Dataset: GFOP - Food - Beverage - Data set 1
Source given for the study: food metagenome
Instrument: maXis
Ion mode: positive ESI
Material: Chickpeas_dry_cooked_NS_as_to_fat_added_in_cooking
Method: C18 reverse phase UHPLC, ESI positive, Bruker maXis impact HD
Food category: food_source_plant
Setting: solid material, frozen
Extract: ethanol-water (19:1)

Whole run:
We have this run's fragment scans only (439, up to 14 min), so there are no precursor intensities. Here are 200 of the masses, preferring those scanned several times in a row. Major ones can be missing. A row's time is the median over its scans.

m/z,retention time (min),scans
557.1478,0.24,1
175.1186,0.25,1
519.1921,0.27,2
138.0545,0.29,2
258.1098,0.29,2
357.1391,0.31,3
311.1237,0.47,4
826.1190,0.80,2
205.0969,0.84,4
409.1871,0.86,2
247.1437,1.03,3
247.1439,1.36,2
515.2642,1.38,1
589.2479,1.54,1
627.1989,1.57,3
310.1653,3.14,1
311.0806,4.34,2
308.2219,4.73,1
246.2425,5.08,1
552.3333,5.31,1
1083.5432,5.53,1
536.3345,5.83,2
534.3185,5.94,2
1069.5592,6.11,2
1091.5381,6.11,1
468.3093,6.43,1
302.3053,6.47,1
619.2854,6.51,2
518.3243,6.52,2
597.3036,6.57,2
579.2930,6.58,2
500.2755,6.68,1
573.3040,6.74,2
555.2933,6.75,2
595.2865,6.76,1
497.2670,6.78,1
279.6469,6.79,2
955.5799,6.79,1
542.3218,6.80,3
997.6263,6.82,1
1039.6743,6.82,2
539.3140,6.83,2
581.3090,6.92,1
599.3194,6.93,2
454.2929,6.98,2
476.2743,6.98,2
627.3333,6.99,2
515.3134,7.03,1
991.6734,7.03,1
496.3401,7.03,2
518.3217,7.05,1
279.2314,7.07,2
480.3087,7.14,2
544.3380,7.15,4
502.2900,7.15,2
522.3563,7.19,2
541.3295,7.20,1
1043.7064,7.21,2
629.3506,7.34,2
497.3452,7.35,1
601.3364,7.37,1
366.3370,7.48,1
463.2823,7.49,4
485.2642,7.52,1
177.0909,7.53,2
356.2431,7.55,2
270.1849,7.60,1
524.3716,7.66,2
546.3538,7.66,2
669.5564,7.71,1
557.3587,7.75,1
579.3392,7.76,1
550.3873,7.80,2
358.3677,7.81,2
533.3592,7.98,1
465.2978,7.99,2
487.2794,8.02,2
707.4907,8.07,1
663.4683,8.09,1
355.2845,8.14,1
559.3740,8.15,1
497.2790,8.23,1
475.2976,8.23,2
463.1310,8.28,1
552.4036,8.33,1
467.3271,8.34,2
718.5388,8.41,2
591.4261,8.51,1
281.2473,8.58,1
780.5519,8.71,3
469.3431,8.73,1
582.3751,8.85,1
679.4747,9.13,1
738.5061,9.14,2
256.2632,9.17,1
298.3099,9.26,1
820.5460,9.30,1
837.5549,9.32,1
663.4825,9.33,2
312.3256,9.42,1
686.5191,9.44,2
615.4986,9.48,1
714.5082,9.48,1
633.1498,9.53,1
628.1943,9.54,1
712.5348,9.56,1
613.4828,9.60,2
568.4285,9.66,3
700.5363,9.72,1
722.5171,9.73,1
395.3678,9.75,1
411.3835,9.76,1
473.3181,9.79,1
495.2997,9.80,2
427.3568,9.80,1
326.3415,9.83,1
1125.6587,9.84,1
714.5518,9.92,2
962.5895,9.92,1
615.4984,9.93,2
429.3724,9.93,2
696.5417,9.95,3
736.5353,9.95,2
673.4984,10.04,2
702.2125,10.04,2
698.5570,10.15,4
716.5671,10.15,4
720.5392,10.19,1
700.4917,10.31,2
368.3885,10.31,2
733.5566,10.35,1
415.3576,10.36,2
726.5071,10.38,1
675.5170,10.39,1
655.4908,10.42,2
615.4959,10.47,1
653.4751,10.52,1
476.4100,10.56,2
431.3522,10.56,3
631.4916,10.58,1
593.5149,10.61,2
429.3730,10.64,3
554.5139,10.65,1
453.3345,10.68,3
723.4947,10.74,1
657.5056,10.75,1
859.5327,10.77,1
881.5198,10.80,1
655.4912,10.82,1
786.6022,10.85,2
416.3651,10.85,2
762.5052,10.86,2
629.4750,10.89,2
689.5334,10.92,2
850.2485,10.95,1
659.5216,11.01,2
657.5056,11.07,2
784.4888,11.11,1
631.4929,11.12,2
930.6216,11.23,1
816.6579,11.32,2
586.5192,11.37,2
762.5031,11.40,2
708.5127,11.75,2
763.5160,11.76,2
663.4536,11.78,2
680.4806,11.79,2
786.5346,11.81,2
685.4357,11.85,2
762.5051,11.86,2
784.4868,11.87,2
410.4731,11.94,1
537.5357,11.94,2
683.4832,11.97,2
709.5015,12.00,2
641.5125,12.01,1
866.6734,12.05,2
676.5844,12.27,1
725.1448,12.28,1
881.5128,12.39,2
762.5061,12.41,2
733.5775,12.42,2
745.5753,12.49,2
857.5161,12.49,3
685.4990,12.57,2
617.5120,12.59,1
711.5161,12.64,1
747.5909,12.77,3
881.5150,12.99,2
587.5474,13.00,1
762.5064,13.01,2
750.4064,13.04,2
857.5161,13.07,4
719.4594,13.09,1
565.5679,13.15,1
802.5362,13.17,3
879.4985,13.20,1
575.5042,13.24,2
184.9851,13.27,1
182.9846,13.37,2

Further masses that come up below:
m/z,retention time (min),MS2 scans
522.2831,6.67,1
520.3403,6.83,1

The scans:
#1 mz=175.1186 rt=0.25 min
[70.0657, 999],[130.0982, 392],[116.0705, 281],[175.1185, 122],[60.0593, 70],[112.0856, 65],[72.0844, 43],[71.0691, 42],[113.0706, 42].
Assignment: Neutral formula C6H14N4O2 ([M+H]+); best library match Arginine, SMILES NC(N)=NCCCC(N)C(=O)O. (Carboxylic acids and derivatives).
Annotated peaks:
70.0657 C4H8N+ (C2H7N3O2 lost)
116.0705 C5H10NO2+ (piece *CCCC(N)C(=O)O)
130.0982 C5H12N3O+ (CH3NO lost)
175.1185 precursor

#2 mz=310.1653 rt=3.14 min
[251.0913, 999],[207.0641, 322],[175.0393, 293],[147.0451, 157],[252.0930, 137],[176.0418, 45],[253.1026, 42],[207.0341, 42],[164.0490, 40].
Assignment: [M]+, C16H24NO5, C[N+](C)(C)CCOC(=O)C=Cc1cc(OC)c(O)c(OC)c1, Sinapine [level 2]. Belongs to Phenylpropanoids and polyketides > Cinnamic acids and derivatives.
Annotated peaks:
207.0641 C11H11O4+ (piece *C(=O)C=Cc1cc(OC)c(O)c(OC)c1)
251.0913 C13H15O5+ (piece *CCOC(=O)C=Cc1cc(OC)c(O)c(OC)c1)

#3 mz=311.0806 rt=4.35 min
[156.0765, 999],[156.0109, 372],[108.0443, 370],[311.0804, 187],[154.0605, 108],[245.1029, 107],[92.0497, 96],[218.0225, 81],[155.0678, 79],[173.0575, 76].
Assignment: Likely Sulfadimethoxine, COc1cc(NS(=O)(=O)c2ccc(N)cc2)nc(OC)n1 (C12H14N4O4S, [M+H]+). Likely class: Benzene and substituted derivatives.
Chance of each structure for C12H14N4O4S [M+H]+:
Sulfadimethoxine, COc1cc(NS(=O)(=O)c2ccc(N)cc2)nc(OC)n1: 0.79
sulphamoprine, COc1cc(OC)nc(NS(=O)(=O)c2ccc(N)cc2)n1: 0.09
Sulfadoxine, COc1ncnc(NS(=O)(=O)c2ccc(N)cc2)c1OC: 0.05
something else: 0.07
Annotated peaks:
92.0497 C6H6N+ (piece *c1ccc(N)cc1)
108.0443 C6H6NO+
154.0605 C6H8N3O2+ (piece *Nc1cc(OC)nc(OC)n1)
156.0109 C6H6NO2S+ (piece *S(=O)(=O)c1ccc(N)cc1)
156.0765 C6H10N3O2+ (piece *Nc1cc(OC)nc(OC)n1)
218.0225 C6H8N3O4S+ (piece *S(=O)(=O)Nc1cc(OC)nc(OC)n1)
245.1029 C12H13N4O2+ (H2O2S lost)
311.0804 precursor

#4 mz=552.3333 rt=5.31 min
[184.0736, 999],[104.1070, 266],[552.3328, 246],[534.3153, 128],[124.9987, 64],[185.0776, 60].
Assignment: A weak lead: LPC 18:2;O2, C26H50NO9P, [M+H]+.
Annotated peaks:
104.1070 C5H14NO+
124.9987 C2H6O4P+
184.0736 C5H15NO4P+
534.3153 C26H49NO8P+ (H2O lost)
552.3328 precursor

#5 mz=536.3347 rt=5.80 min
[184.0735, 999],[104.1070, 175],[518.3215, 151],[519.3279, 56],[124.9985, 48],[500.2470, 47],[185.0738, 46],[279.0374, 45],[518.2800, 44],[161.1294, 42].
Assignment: A weak lead: LPC 18:2;O, C26H50NO8P, [M+H]+.
Annotated peaks:
104.1070 C5H14NO+
184.0735 C5H15NO4P+
518.3215 C26H49NO7P+ (H2O lost)

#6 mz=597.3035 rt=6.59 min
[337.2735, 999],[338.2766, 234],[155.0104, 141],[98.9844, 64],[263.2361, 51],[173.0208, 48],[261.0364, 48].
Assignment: A weak lead: LPI 18:2, C27H49O12P, [M+H]+.
Annotated peaks:
98.9844 H4O4P+
155.0104 C3H8O5P+
173.0208 C3H10O6P+
261.0364 C6H14O9P+
263.2361 C18H31O+
337.2735 C21H37O3+

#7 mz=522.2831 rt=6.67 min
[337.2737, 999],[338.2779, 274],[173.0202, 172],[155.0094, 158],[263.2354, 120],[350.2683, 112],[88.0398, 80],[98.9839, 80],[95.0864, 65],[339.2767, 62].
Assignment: Probably LPS 18:2, C24H44NO9P, as [M+H]+.
Annotated peaks:
88.0398 C3H6NO2+
98.9839 H4O4P+
155.0094 C3H8O5P+
173.0202 C3H10O6P+
263.2354 C18H31O+
337.2737 C21H37O3+ (C3H8NO6P lost)
350.2683 C21H36NO3+ (C3H9O6P lost)

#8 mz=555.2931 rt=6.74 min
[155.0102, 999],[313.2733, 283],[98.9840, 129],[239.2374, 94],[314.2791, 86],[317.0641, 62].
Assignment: Probably LPI 16:0, C25H49O12P, as [M+H-H2O]+.
Annotated peaks:
98.9840 H4O4P+
155.0102 C3H8O5P+
239.2374 C16H31O+
313.2733 C19H37O3+
317.0641 C9H18O10P+

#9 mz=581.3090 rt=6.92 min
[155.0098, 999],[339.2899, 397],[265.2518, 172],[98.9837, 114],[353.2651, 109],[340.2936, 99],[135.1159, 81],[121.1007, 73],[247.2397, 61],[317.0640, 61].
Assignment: A weak lead: LPI 18:1, C27H51O12P, [M+H-H2O]+.
Annotated peaks:
98.9837 H4O4P+
121.1007 C9H13+
135.1159 C10H15+
155.0098 C3H8O5P+
265.2518 C18H33O+
339.2899 C21H39O3+

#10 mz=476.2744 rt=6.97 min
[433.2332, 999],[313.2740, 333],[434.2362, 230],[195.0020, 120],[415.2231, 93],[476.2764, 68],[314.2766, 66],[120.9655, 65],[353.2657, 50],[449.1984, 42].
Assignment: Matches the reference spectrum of LPE 16:0: C21H44NO7P, ion [M+Na]+. (lysophosphatidylethanolamine).
Annotated peaks:
195.0020 C3H9NaO6P+
313.2740 C19H37O3+ (C2H7NNaO4P lost)
353.2657 C19H38NaO4+ (C2H6NO3P lost)
415.2231 C19H37NaO6P+ (C2H7NO lost)
433.2332 C19H39NaO7P+ (C2H5N lost)
476.2764 precursor

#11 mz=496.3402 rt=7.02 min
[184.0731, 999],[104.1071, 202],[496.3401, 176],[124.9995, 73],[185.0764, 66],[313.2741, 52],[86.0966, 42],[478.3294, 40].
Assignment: Fragments are those of a lysophosphatidylcholine. Mass fits LPC 16:0, C24H50NO7P, as [M+H]+. Branching and the place of the chain on the backbone are not determined.
Annotated peaks:
86.0966 C5H12N+
104.1071 C5H14NO+
124.9995 C2H6O4P+
184.0731 C5H15NO4P+
313.2741 C19H37O3+ (C5H14NO4P lost)
478.3294 C24H49NO6P+ (H2O lost)
496.3401 precursor

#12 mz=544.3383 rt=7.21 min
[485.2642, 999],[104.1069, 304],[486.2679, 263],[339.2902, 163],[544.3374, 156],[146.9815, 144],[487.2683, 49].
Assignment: [M+Na]+ of C26H52NO7P. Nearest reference: LPC 18:1; the fit is partial. The chain is known only by its carbons and double bonds. Compound class: lysophosphatidylcholine.
Annotated peaks:
104.1069 C5H14NO+
146.9815 C2H5NaO4P+
339.2902 C21H39O3+
485.2642 C23H43NaO7P+ (C3H9N lost)
544.3374 precursor

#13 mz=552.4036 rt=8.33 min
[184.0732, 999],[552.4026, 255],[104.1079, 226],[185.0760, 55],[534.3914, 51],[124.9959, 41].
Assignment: [M+H]+ of LPC 20:0, C28H58NO7P (rule-based lipid annotation).
Annotated peaks:
184.0732 C5H15NO4P+
534.3914 C28H57NO6P+ (H2O lost)
552.4026 precursor

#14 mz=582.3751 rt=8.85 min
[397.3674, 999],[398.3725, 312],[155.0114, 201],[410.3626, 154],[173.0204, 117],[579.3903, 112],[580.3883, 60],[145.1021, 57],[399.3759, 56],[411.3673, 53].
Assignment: A weak lead: LPS 22:0, C28H56NO9P, [M+H]+.
Annotated peaks:
173.0204 C3H10O6P+
397.3674 C25H49O3+ (C3H8NO6P lost)
410.3626 C25H48NO3+ (C3H9O6P lost)

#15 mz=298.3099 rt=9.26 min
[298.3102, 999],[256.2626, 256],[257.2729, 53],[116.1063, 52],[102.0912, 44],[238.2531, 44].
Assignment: Tentatively N-ethylheptadecanamide, CCCCCCCCCCCCCCCCC(=O)NCC or a related isomer (C19H39NO, [M+H]+). Likely class: Fatty Acyls.
Annotated peaks:
102.0912 C5H12NO+ (C14H28 lost)
116.1063 C6H14NO+ (C13H26 lost)
238.2531 C16H32N+ (C3H8O lost)
256.2626 C16H34NO+ (C3H6 lost)
298.3102 precursor

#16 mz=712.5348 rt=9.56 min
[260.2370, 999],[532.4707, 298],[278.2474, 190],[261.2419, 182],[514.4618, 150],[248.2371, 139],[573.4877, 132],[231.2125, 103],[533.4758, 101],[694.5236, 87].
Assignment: A weak lead: HexCer 34:3;O3, C40H73NO9, [M+H]+.
Annotated peaks:
248.2371 C17H30N+
260.2370 C18H30N+
278.2474 C18H32NO+
514.4618 C34H60NO2+ (C6H14O7 lost)
532.4707 C34H62NO3+ (C6H12O6 lost)
573.4877 C37H65O4+ (C3H9NO5 lost)
694.5236 C40H72NO8+ (H2O lost)

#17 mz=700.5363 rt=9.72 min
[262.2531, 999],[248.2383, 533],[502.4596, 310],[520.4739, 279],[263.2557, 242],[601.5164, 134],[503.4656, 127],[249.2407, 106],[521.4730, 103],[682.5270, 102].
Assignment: [M+H]+ of HexCer 33:2;O3, C39H73NO9.
Annotated peaks:
262.2531 C18H32N+
502.4596 C33H60NO2+ (C6H14O7 lost)
520.4739 C33H62NO3+ (C6H12O6 lost)
521.4730 C37H61O+
682.5270 C39H72NO8+ (H2O lost)

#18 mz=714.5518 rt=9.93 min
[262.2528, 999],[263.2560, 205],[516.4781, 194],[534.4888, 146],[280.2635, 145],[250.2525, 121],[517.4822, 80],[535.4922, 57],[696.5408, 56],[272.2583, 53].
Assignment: A weak lead: HexCer 34:2;O3, C40H75NO9, [M+H]+.
Annotated peaks:
250.2525 C17H32N+
262.2528 C18H32N+
272.2583 C16H34NO2+
280.2635 C18H34NO+
516.4781 C34H62NO2+ (C6H14O7 lost)
534.4888 C34H64NO3+ (C6H12O6 lost)
696.5408 C40H74NO8+ (H2O lost)

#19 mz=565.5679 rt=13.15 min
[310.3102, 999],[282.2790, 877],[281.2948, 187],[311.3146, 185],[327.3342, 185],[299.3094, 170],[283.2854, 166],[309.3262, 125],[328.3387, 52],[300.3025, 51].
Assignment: Tentatively N-[2-(hexadecanoylamino)ethyl]octadecanamide, CCCCCCCCCCCCCCCCCC(=O)NCCNC(=O)CCCCCCCCCCCCCCC or a related isomer (C36H72N2O2, [M+H]+). Likely class: Fatty Acyls.
Annotated peaks:
281.2948 C18H37N2+
282.2790 C18H36NO+
309.3262 C20H41N2+
310.3102 C20H40NO+

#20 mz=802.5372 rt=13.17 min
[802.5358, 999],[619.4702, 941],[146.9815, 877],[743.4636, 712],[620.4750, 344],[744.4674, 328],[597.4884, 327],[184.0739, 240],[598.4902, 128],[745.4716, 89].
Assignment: [M+Na]+ of PC 36:5, C44H78NO8P.
Annotated peaks:
146.9815 C2H5NaO4P+
597.4884 C39H65O4+
743.4636 C41H69NaO8P+ (C3H9N lost)
802.5358 precursor

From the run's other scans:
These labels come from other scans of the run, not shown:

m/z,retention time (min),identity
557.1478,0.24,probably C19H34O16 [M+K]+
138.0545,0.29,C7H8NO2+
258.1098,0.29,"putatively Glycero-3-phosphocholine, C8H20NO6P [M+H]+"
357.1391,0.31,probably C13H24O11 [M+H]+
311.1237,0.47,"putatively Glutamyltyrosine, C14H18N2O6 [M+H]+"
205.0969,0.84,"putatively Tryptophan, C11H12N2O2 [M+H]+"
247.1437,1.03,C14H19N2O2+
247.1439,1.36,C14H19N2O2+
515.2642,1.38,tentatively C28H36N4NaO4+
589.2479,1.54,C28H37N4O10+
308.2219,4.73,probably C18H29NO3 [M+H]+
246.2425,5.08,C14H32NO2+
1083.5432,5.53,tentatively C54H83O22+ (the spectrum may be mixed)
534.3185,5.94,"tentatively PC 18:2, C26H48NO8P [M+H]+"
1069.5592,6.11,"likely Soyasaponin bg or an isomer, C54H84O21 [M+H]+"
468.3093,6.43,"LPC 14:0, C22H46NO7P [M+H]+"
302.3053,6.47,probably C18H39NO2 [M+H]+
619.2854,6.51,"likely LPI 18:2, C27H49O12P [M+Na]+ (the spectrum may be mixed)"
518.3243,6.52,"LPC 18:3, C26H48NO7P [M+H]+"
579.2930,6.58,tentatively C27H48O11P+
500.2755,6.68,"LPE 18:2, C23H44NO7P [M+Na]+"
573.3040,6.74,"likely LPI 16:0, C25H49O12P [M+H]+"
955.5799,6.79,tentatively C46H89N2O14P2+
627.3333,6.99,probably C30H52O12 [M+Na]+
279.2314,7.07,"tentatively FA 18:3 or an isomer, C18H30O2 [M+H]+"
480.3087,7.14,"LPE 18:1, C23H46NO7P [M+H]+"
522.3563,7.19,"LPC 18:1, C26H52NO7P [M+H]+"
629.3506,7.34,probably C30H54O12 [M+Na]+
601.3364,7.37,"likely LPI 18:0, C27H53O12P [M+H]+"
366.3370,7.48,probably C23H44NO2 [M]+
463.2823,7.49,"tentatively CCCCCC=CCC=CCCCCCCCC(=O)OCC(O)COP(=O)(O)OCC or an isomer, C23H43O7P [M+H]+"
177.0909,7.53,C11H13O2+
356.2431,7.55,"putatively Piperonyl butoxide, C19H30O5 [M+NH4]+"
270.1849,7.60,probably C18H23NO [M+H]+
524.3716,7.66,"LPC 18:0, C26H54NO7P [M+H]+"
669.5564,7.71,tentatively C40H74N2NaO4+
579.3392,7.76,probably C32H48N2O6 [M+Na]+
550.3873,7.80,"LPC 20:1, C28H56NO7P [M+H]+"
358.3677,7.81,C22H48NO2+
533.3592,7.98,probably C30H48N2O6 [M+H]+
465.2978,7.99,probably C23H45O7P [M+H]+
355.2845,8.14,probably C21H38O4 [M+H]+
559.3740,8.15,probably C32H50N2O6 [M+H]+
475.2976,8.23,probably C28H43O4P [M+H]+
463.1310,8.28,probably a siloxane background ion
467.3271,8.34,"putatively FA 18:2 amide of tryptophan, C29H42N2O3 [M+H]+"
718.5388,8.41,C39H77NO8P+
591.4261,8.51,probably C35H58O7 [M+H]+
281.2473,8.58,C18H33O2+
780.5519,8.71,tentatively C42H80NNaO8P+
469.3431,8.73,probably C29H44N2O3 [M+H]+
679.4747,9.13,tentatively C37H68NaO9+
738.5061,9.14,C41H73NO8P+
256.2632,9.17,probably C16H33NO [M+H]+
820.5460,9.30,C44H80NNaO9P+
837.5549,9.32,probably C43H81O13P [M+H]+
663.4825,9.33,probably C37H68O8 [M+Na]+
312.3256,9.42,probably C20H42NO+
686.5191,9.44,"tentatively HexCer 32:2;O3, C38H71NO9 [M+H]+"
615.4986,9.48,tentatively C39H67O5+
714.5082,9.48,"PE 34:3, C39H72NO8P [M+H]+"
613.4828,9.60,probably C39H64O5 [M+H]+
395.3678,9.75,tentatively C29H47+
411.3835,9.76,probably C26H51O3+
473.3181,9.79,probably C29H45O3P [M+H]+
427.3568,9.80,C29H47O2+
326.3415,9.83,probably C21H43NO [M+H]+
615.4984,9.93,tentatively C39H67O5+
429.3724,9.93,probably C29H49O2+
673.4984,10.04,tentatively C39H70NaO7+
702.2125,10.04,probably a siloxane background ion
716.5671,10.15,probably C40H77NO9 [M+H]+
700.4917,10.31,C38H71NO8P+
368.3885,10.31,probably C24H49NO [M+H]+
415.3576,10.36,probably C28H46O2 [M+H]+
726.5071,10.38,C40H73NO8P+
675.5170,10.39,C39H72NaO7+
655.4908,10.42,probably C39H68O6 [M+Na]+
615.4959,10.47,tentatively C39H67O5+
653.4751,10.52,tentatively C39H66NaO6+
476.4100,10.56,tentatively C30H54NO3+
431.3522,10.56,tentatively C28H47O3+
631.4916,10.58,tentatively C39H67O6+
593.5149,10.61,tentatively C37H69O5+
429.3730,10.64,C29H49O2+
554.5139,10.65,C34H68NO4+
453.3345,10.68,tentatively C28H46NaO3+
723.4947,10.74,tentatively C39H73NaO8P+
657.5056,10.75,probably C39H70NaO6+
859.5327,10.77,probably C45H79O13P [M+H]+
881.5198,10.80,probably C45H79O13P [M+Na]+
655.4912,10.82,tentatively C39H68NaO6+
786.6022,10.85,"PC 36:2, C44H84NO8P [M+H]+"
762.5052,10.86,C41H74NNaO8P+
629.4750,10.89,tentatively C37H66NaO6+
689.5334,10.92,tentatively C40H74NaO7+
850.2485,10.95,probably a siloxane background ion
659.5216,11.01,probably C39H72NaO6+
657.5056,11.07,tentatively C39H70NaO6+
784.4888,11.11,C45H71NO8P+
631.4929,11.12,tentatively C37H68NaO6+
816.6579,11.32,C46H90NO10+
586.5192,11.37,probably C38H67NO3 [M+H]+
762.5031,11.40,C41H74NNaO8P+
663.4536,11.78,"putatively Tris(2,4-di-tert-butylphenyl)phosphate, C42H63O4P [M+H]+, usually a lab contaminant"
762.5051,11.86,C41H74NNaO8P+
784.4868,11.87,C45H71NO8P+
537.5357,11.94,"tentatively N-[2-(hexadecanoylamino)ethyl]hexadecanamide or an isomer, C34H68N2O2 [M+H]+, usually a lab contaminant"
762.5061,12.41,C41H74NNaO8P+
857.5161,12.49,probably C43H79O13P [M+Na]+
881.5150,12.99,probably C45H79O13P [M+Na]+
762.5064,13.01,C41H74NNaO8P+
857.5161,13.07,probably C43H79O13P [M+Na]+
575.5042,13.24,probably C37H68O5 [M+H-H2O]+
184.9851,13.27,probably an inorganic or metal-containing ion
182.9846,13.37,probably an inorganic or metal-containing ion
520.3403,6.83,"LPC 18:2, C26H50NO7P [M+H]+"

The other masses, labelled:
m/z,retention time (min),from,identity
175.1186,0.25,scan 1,"putatively Arginine, C6H14N4O2 [M+H]+"
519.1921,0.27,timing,probably [M+H]+ of the molecule that gives 557.1478 (C19H34O16)
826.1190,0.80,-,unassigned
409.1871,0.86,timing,probably [2M+H]+ of the molecule that gives 205.0969 (putatively Tryptophan)
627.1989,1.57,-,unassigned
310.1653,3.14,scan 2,"putatively Sinapine, C16H24NO5 [M]+"
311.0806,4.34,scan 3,"likely Sulfadimethoxine, C12H14N4O4S [M+H]+, often an added standard"
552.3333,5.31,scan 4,"tentatively LPC 18:2;O2, C26H50NO9P [M+H]+"
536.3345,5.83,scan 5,"tentatively LPC 18:2;O, C26H50NO8P [M+H]+"
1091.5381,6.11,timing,probably [M+Na]+ of the molecule that gives 1069.5592 (likely Soyasaponin bg or an isomer)
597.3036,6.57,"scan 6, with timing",probably [M+H]+ of the molecule that gives 619.2854 (likely LPI 18:2)
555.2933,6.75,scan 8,"likely LPI 16:0, C25H49O12P [M+H-H2O]+"
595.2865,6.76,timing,probably [M+Na]+ of the molecule that gives 573.3040 (likely LPI 16:0)
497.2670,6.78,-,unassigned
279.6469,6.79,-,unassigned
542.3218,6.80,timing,probably [M+Na]+ of the molecule that gives 520.3403 (LPC 18:2)
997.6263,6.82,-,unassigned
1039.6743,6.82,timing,probably [2M+H]+ of the molecule that gives 520.3403 (LPC 18:2)
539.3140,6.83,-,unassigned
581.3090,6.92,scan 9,"tentatively LPI 18:1, C27H51O12P [M+H-H2O]+"
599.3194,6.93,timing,probably [M+H]+ of the molecule that gives 581.3090 (tentatively LPI 18:1)
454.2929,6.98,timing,probably [M+H]+ of the molecule that gives 476.2743 (putatively LPE 16:0)
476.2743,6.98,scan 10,"putatively LPE 16:0, C21H44NO7P [M+Na]+"
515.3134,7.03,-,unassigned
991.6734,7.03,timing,probably [2M+H]+ of the molecule that gives 496.3401 (LPC 16:0)
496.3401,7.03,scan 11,"LPC 16:0, C24H50NO7P [M+H]+"
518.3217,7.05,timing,probably [M+Na]+ of the molecule that gives 496.3401 (LPC 16:0)
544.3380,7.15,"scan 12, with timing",probably [M+Na]+ of the molecule that gives 522.3563 (LPC 18:1)
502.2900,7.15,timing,probably [M+Na]+ of the molecule that gives 480.3087 (LPE 18:1)
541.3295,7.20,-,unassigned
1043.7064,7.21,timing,probably [2M+H]+ of the molecule that gives 522.3563 (LPC 18:1)
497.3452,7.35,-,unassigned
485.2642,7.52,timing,probably [M+Na]+ of the molecule that gives 463.2823 (tentatively CCCCCC=CCC=CCCCCCCCC(=O)OCC(O)COP(=O)(O)OCC or an isomer)
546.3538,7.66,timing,probably [M+Na]+ of the molecule that gives 524.3716 (LPC 18:0)
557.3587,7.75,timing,probably [M+H]+ of the molecule that gives 579.3392 (C32H48N2O6)
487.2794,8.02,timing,probably [M+Na]+ of the molecule that gives 465.2978 (C23H45O7P)
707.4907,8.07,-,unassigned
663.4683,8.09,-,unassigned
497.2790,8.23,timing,probably [M+Na]+ of the molecule that gives 475.2976 (C28H43O4P)
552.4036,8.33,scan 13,"LPC 20:0, C28H58NO7P [M+H]+"
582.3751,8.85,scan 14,"tentatively LPS 22:0, C28H56NO9P [M+H]+"
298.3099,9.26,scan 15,"tentatively N-ethylheptadecanamide or an isomer, C19H39NO [M+H]+, usually a lab contaminant"
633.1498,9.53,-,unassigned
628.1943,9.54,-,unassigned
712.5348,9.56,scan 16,"tentatively HexCer 34:3;O3, C40H73NO9 [M+H]+"
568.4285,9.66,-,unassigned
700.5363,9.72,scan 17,"HexCer 33:2;O3, C39H73NO9 [M+H]+"
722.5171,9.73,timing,probably [M+Na]+ of the molecule that gives 700.5363 (HexCer 33:2;O3)
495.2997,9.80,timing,probably [M+Na]+ of the molecule that gives 473.3181 (C29H45O3P)
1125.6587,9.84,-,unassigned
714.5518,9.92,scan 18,"tentatively HexCer 34:2;O3, C40H75NO9 [M+H]+"
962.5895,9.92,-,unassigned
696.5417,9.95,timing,probably [M+H-H2O]+ of the molecule that gives 714.5518 (tentatively HexCer 34:2;O3)
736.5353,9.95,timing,probably [M+Na]+ of the molecule that gives 714.5518 (tentatively HexCer 34:2;O3)
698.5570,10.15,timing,probably [M+H-H2O]+ of the molecule that gives 716.5671 (C40H77NO9)
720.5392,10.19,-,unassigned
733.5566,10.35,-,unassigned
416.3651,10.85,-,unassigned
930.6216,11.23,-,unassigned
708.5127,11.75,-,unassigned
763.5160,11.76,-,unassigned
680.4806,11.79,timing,"probably [M+NH4]+ of the molecule that gives 663.4536 (putatively Tris(2,4-di-tert-butylphenyl)phosphate), usually a lab contaminant"
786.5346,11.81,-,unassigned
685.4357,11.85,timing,"probably [M+Na]+ of the molecule that gives 663.4536 (putatively Tris(2,4-di-tert-butylphenyl)phosphate), usually a lab contaminant"
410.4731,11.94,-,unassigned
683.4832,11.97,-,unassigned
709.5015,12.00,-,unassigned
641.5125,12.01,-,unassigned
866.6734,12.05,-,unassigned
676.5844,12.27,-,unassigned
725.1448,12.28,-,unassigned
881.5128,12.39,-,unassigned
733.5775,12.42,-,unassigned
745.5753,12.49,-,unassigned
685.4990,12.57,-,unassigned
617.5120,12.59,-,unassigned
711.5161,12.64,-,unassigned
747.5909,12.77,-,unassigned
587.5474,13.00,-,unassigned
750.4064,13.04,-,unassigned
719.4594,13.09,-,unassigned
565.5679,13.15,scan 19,"tentatively N-[2-(hexadecanoylamino)ethyl]octadecanamide or an isomer, C36H72N2O2 [M+H]+, usually a lab contaminant"
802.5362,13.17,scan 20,"PC 36:5, C44H78NO8P [M+Na]+"
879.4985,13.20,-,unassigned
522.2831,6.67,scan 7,"likely LPS 18:2, C24H44NO9P [M+H]+"

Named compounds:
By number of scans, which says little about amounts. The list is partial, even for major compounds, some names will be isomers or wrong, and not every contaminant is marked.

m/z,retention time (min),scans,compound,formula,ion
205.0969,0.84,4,putatively Tryptophan,C11H12N2O2,[M+H]+
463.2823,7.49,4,tentatively CCCCCC=CCC=CCCCCCCCC(=O)OCC(O)COP(=O)(O)OCC or an isomer,C23H43O7P,[M+H]+
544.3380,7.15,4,LPC 18:1,C26H52NO7P,probably [M+Na]+
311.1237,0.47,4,putatively Glutamyltyrosine,C14H18N2O6,[M+H]+
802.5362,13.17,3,PC 36:5,C44H78NO8P,[M+Na]+
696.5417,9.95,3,tentatively HexCer 34:2;O3,C40H75NO9,probably [M+H-H2O]+
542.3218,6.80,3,LPC 18:2,C26H50NO7P,probably [M+Na]+
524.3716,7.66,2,LPC 18:0,C26H54NO7P,[M+H]+
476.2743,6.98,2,putatively LPE 16:0,C21H44NO7P,[M+Na]+
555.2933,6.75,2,likely LPI 16:0,C25H49O12P,[M+H-H2O]+
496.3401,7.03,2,LPC 16:0,C24H50NO7P,[M+H]+
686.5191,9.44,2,tentatively HexCer 32:2;O3,C38H71NO9,[M+H]+
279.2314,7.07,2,tentatively FA 18:3 or an isomer,C18H30O2,[M+H]+
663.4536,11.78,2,"putatively Tris(2,4-di-tert-butylphenyl)phosphate, usually a lab contaminant",C42H63O4P,[M+H]+
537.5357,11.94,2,"tentatively N-[2-(hexadecanoylamino)ethyl]hexadecanamide or an isomer, usually a lab contaminant",C34H68N2O2,[M+H]+
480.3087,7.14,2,LPE 18:1,C23H46NO7P,[M+H]+
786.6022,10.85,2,PC 36:2,C44H84NO8P,[M+H]+
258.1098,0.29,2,putatively Glycero-3-phosphocholine,C8H20NO6P,[M+H]+
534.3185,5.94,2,tentatively PC 18:2,C26H48NO8P,[M+H]+
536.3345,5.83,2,tentatively LPC 18:2;O,C26H50NO8P,[M+H]+
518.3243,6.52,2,LPC 18:3,C26H48NO7P,[M+H]+
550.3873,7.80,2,LPC 20:1,C28H56NO7P,[M+H]+
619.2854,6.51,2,likely LPI 18:2 (the spectrum may be mixed),C27H49O12P,[M+Na]+
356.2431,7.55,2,putatively Piperonyl butoxide,C19H30O5,[M+NH4]+
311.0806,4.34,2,"likely Sulfadimethoxine, often an added standard",C12H14N4O4S,[M+H]+
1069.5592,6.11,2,likely Soyasaponin bg or an isomer,C54H84O21,[M+H]+
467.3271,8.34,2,putatively FA 18:2 amide of tryptophan,C29H42N2O3,[M+H]+
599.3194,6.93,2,tentatively LPI 18:1,C27H51O12P,probably [M+H]+
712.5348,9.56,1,tentatively HexCer 34:3;O3,C40H73NO9,[M+H]+
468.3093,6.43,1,LPC 14:0,C22H46NO7P,[M+H]+
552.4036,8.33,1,LPC 20:0,C28H58NO7P,[M+H]+
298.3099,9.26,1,"tentatively N-ethylheptadecanamide or an isomer, usually a lab contaminant",C19H39NO,[M+H]+
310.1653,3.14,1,putatively Sinapine,C16H24NO5,[M]+
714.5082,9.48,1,PE 34:3,C39H72NO8P,[M+H]+
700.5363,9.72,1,HexCer 33:2;O3,C39H73NO9,[M+H]+
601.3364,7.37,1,likely LPI 18:0,C27H53O12P,[M+H]+
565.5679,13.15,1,"tentatively N-[2-(hexadecanoylamino)ethyl]octadecanamide or an isomer, usually a lab contaminant",C36H72N2O2,[M+H]+
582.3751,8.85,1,tentatively LPS 22:0,C28H56NO9P,[M+H]+
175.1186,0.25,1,putatively Arginine,C6H14N4O2,[M+H]+
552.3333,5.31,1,tentatively LPC 18:2;O2,C26H50NO9P,[M+H]+
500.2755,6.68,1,LPE 18:2,C23H44NO7P,[M+Na]+
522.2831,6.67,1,likely LPS 18:2,C24H44NO9P,[M+H]+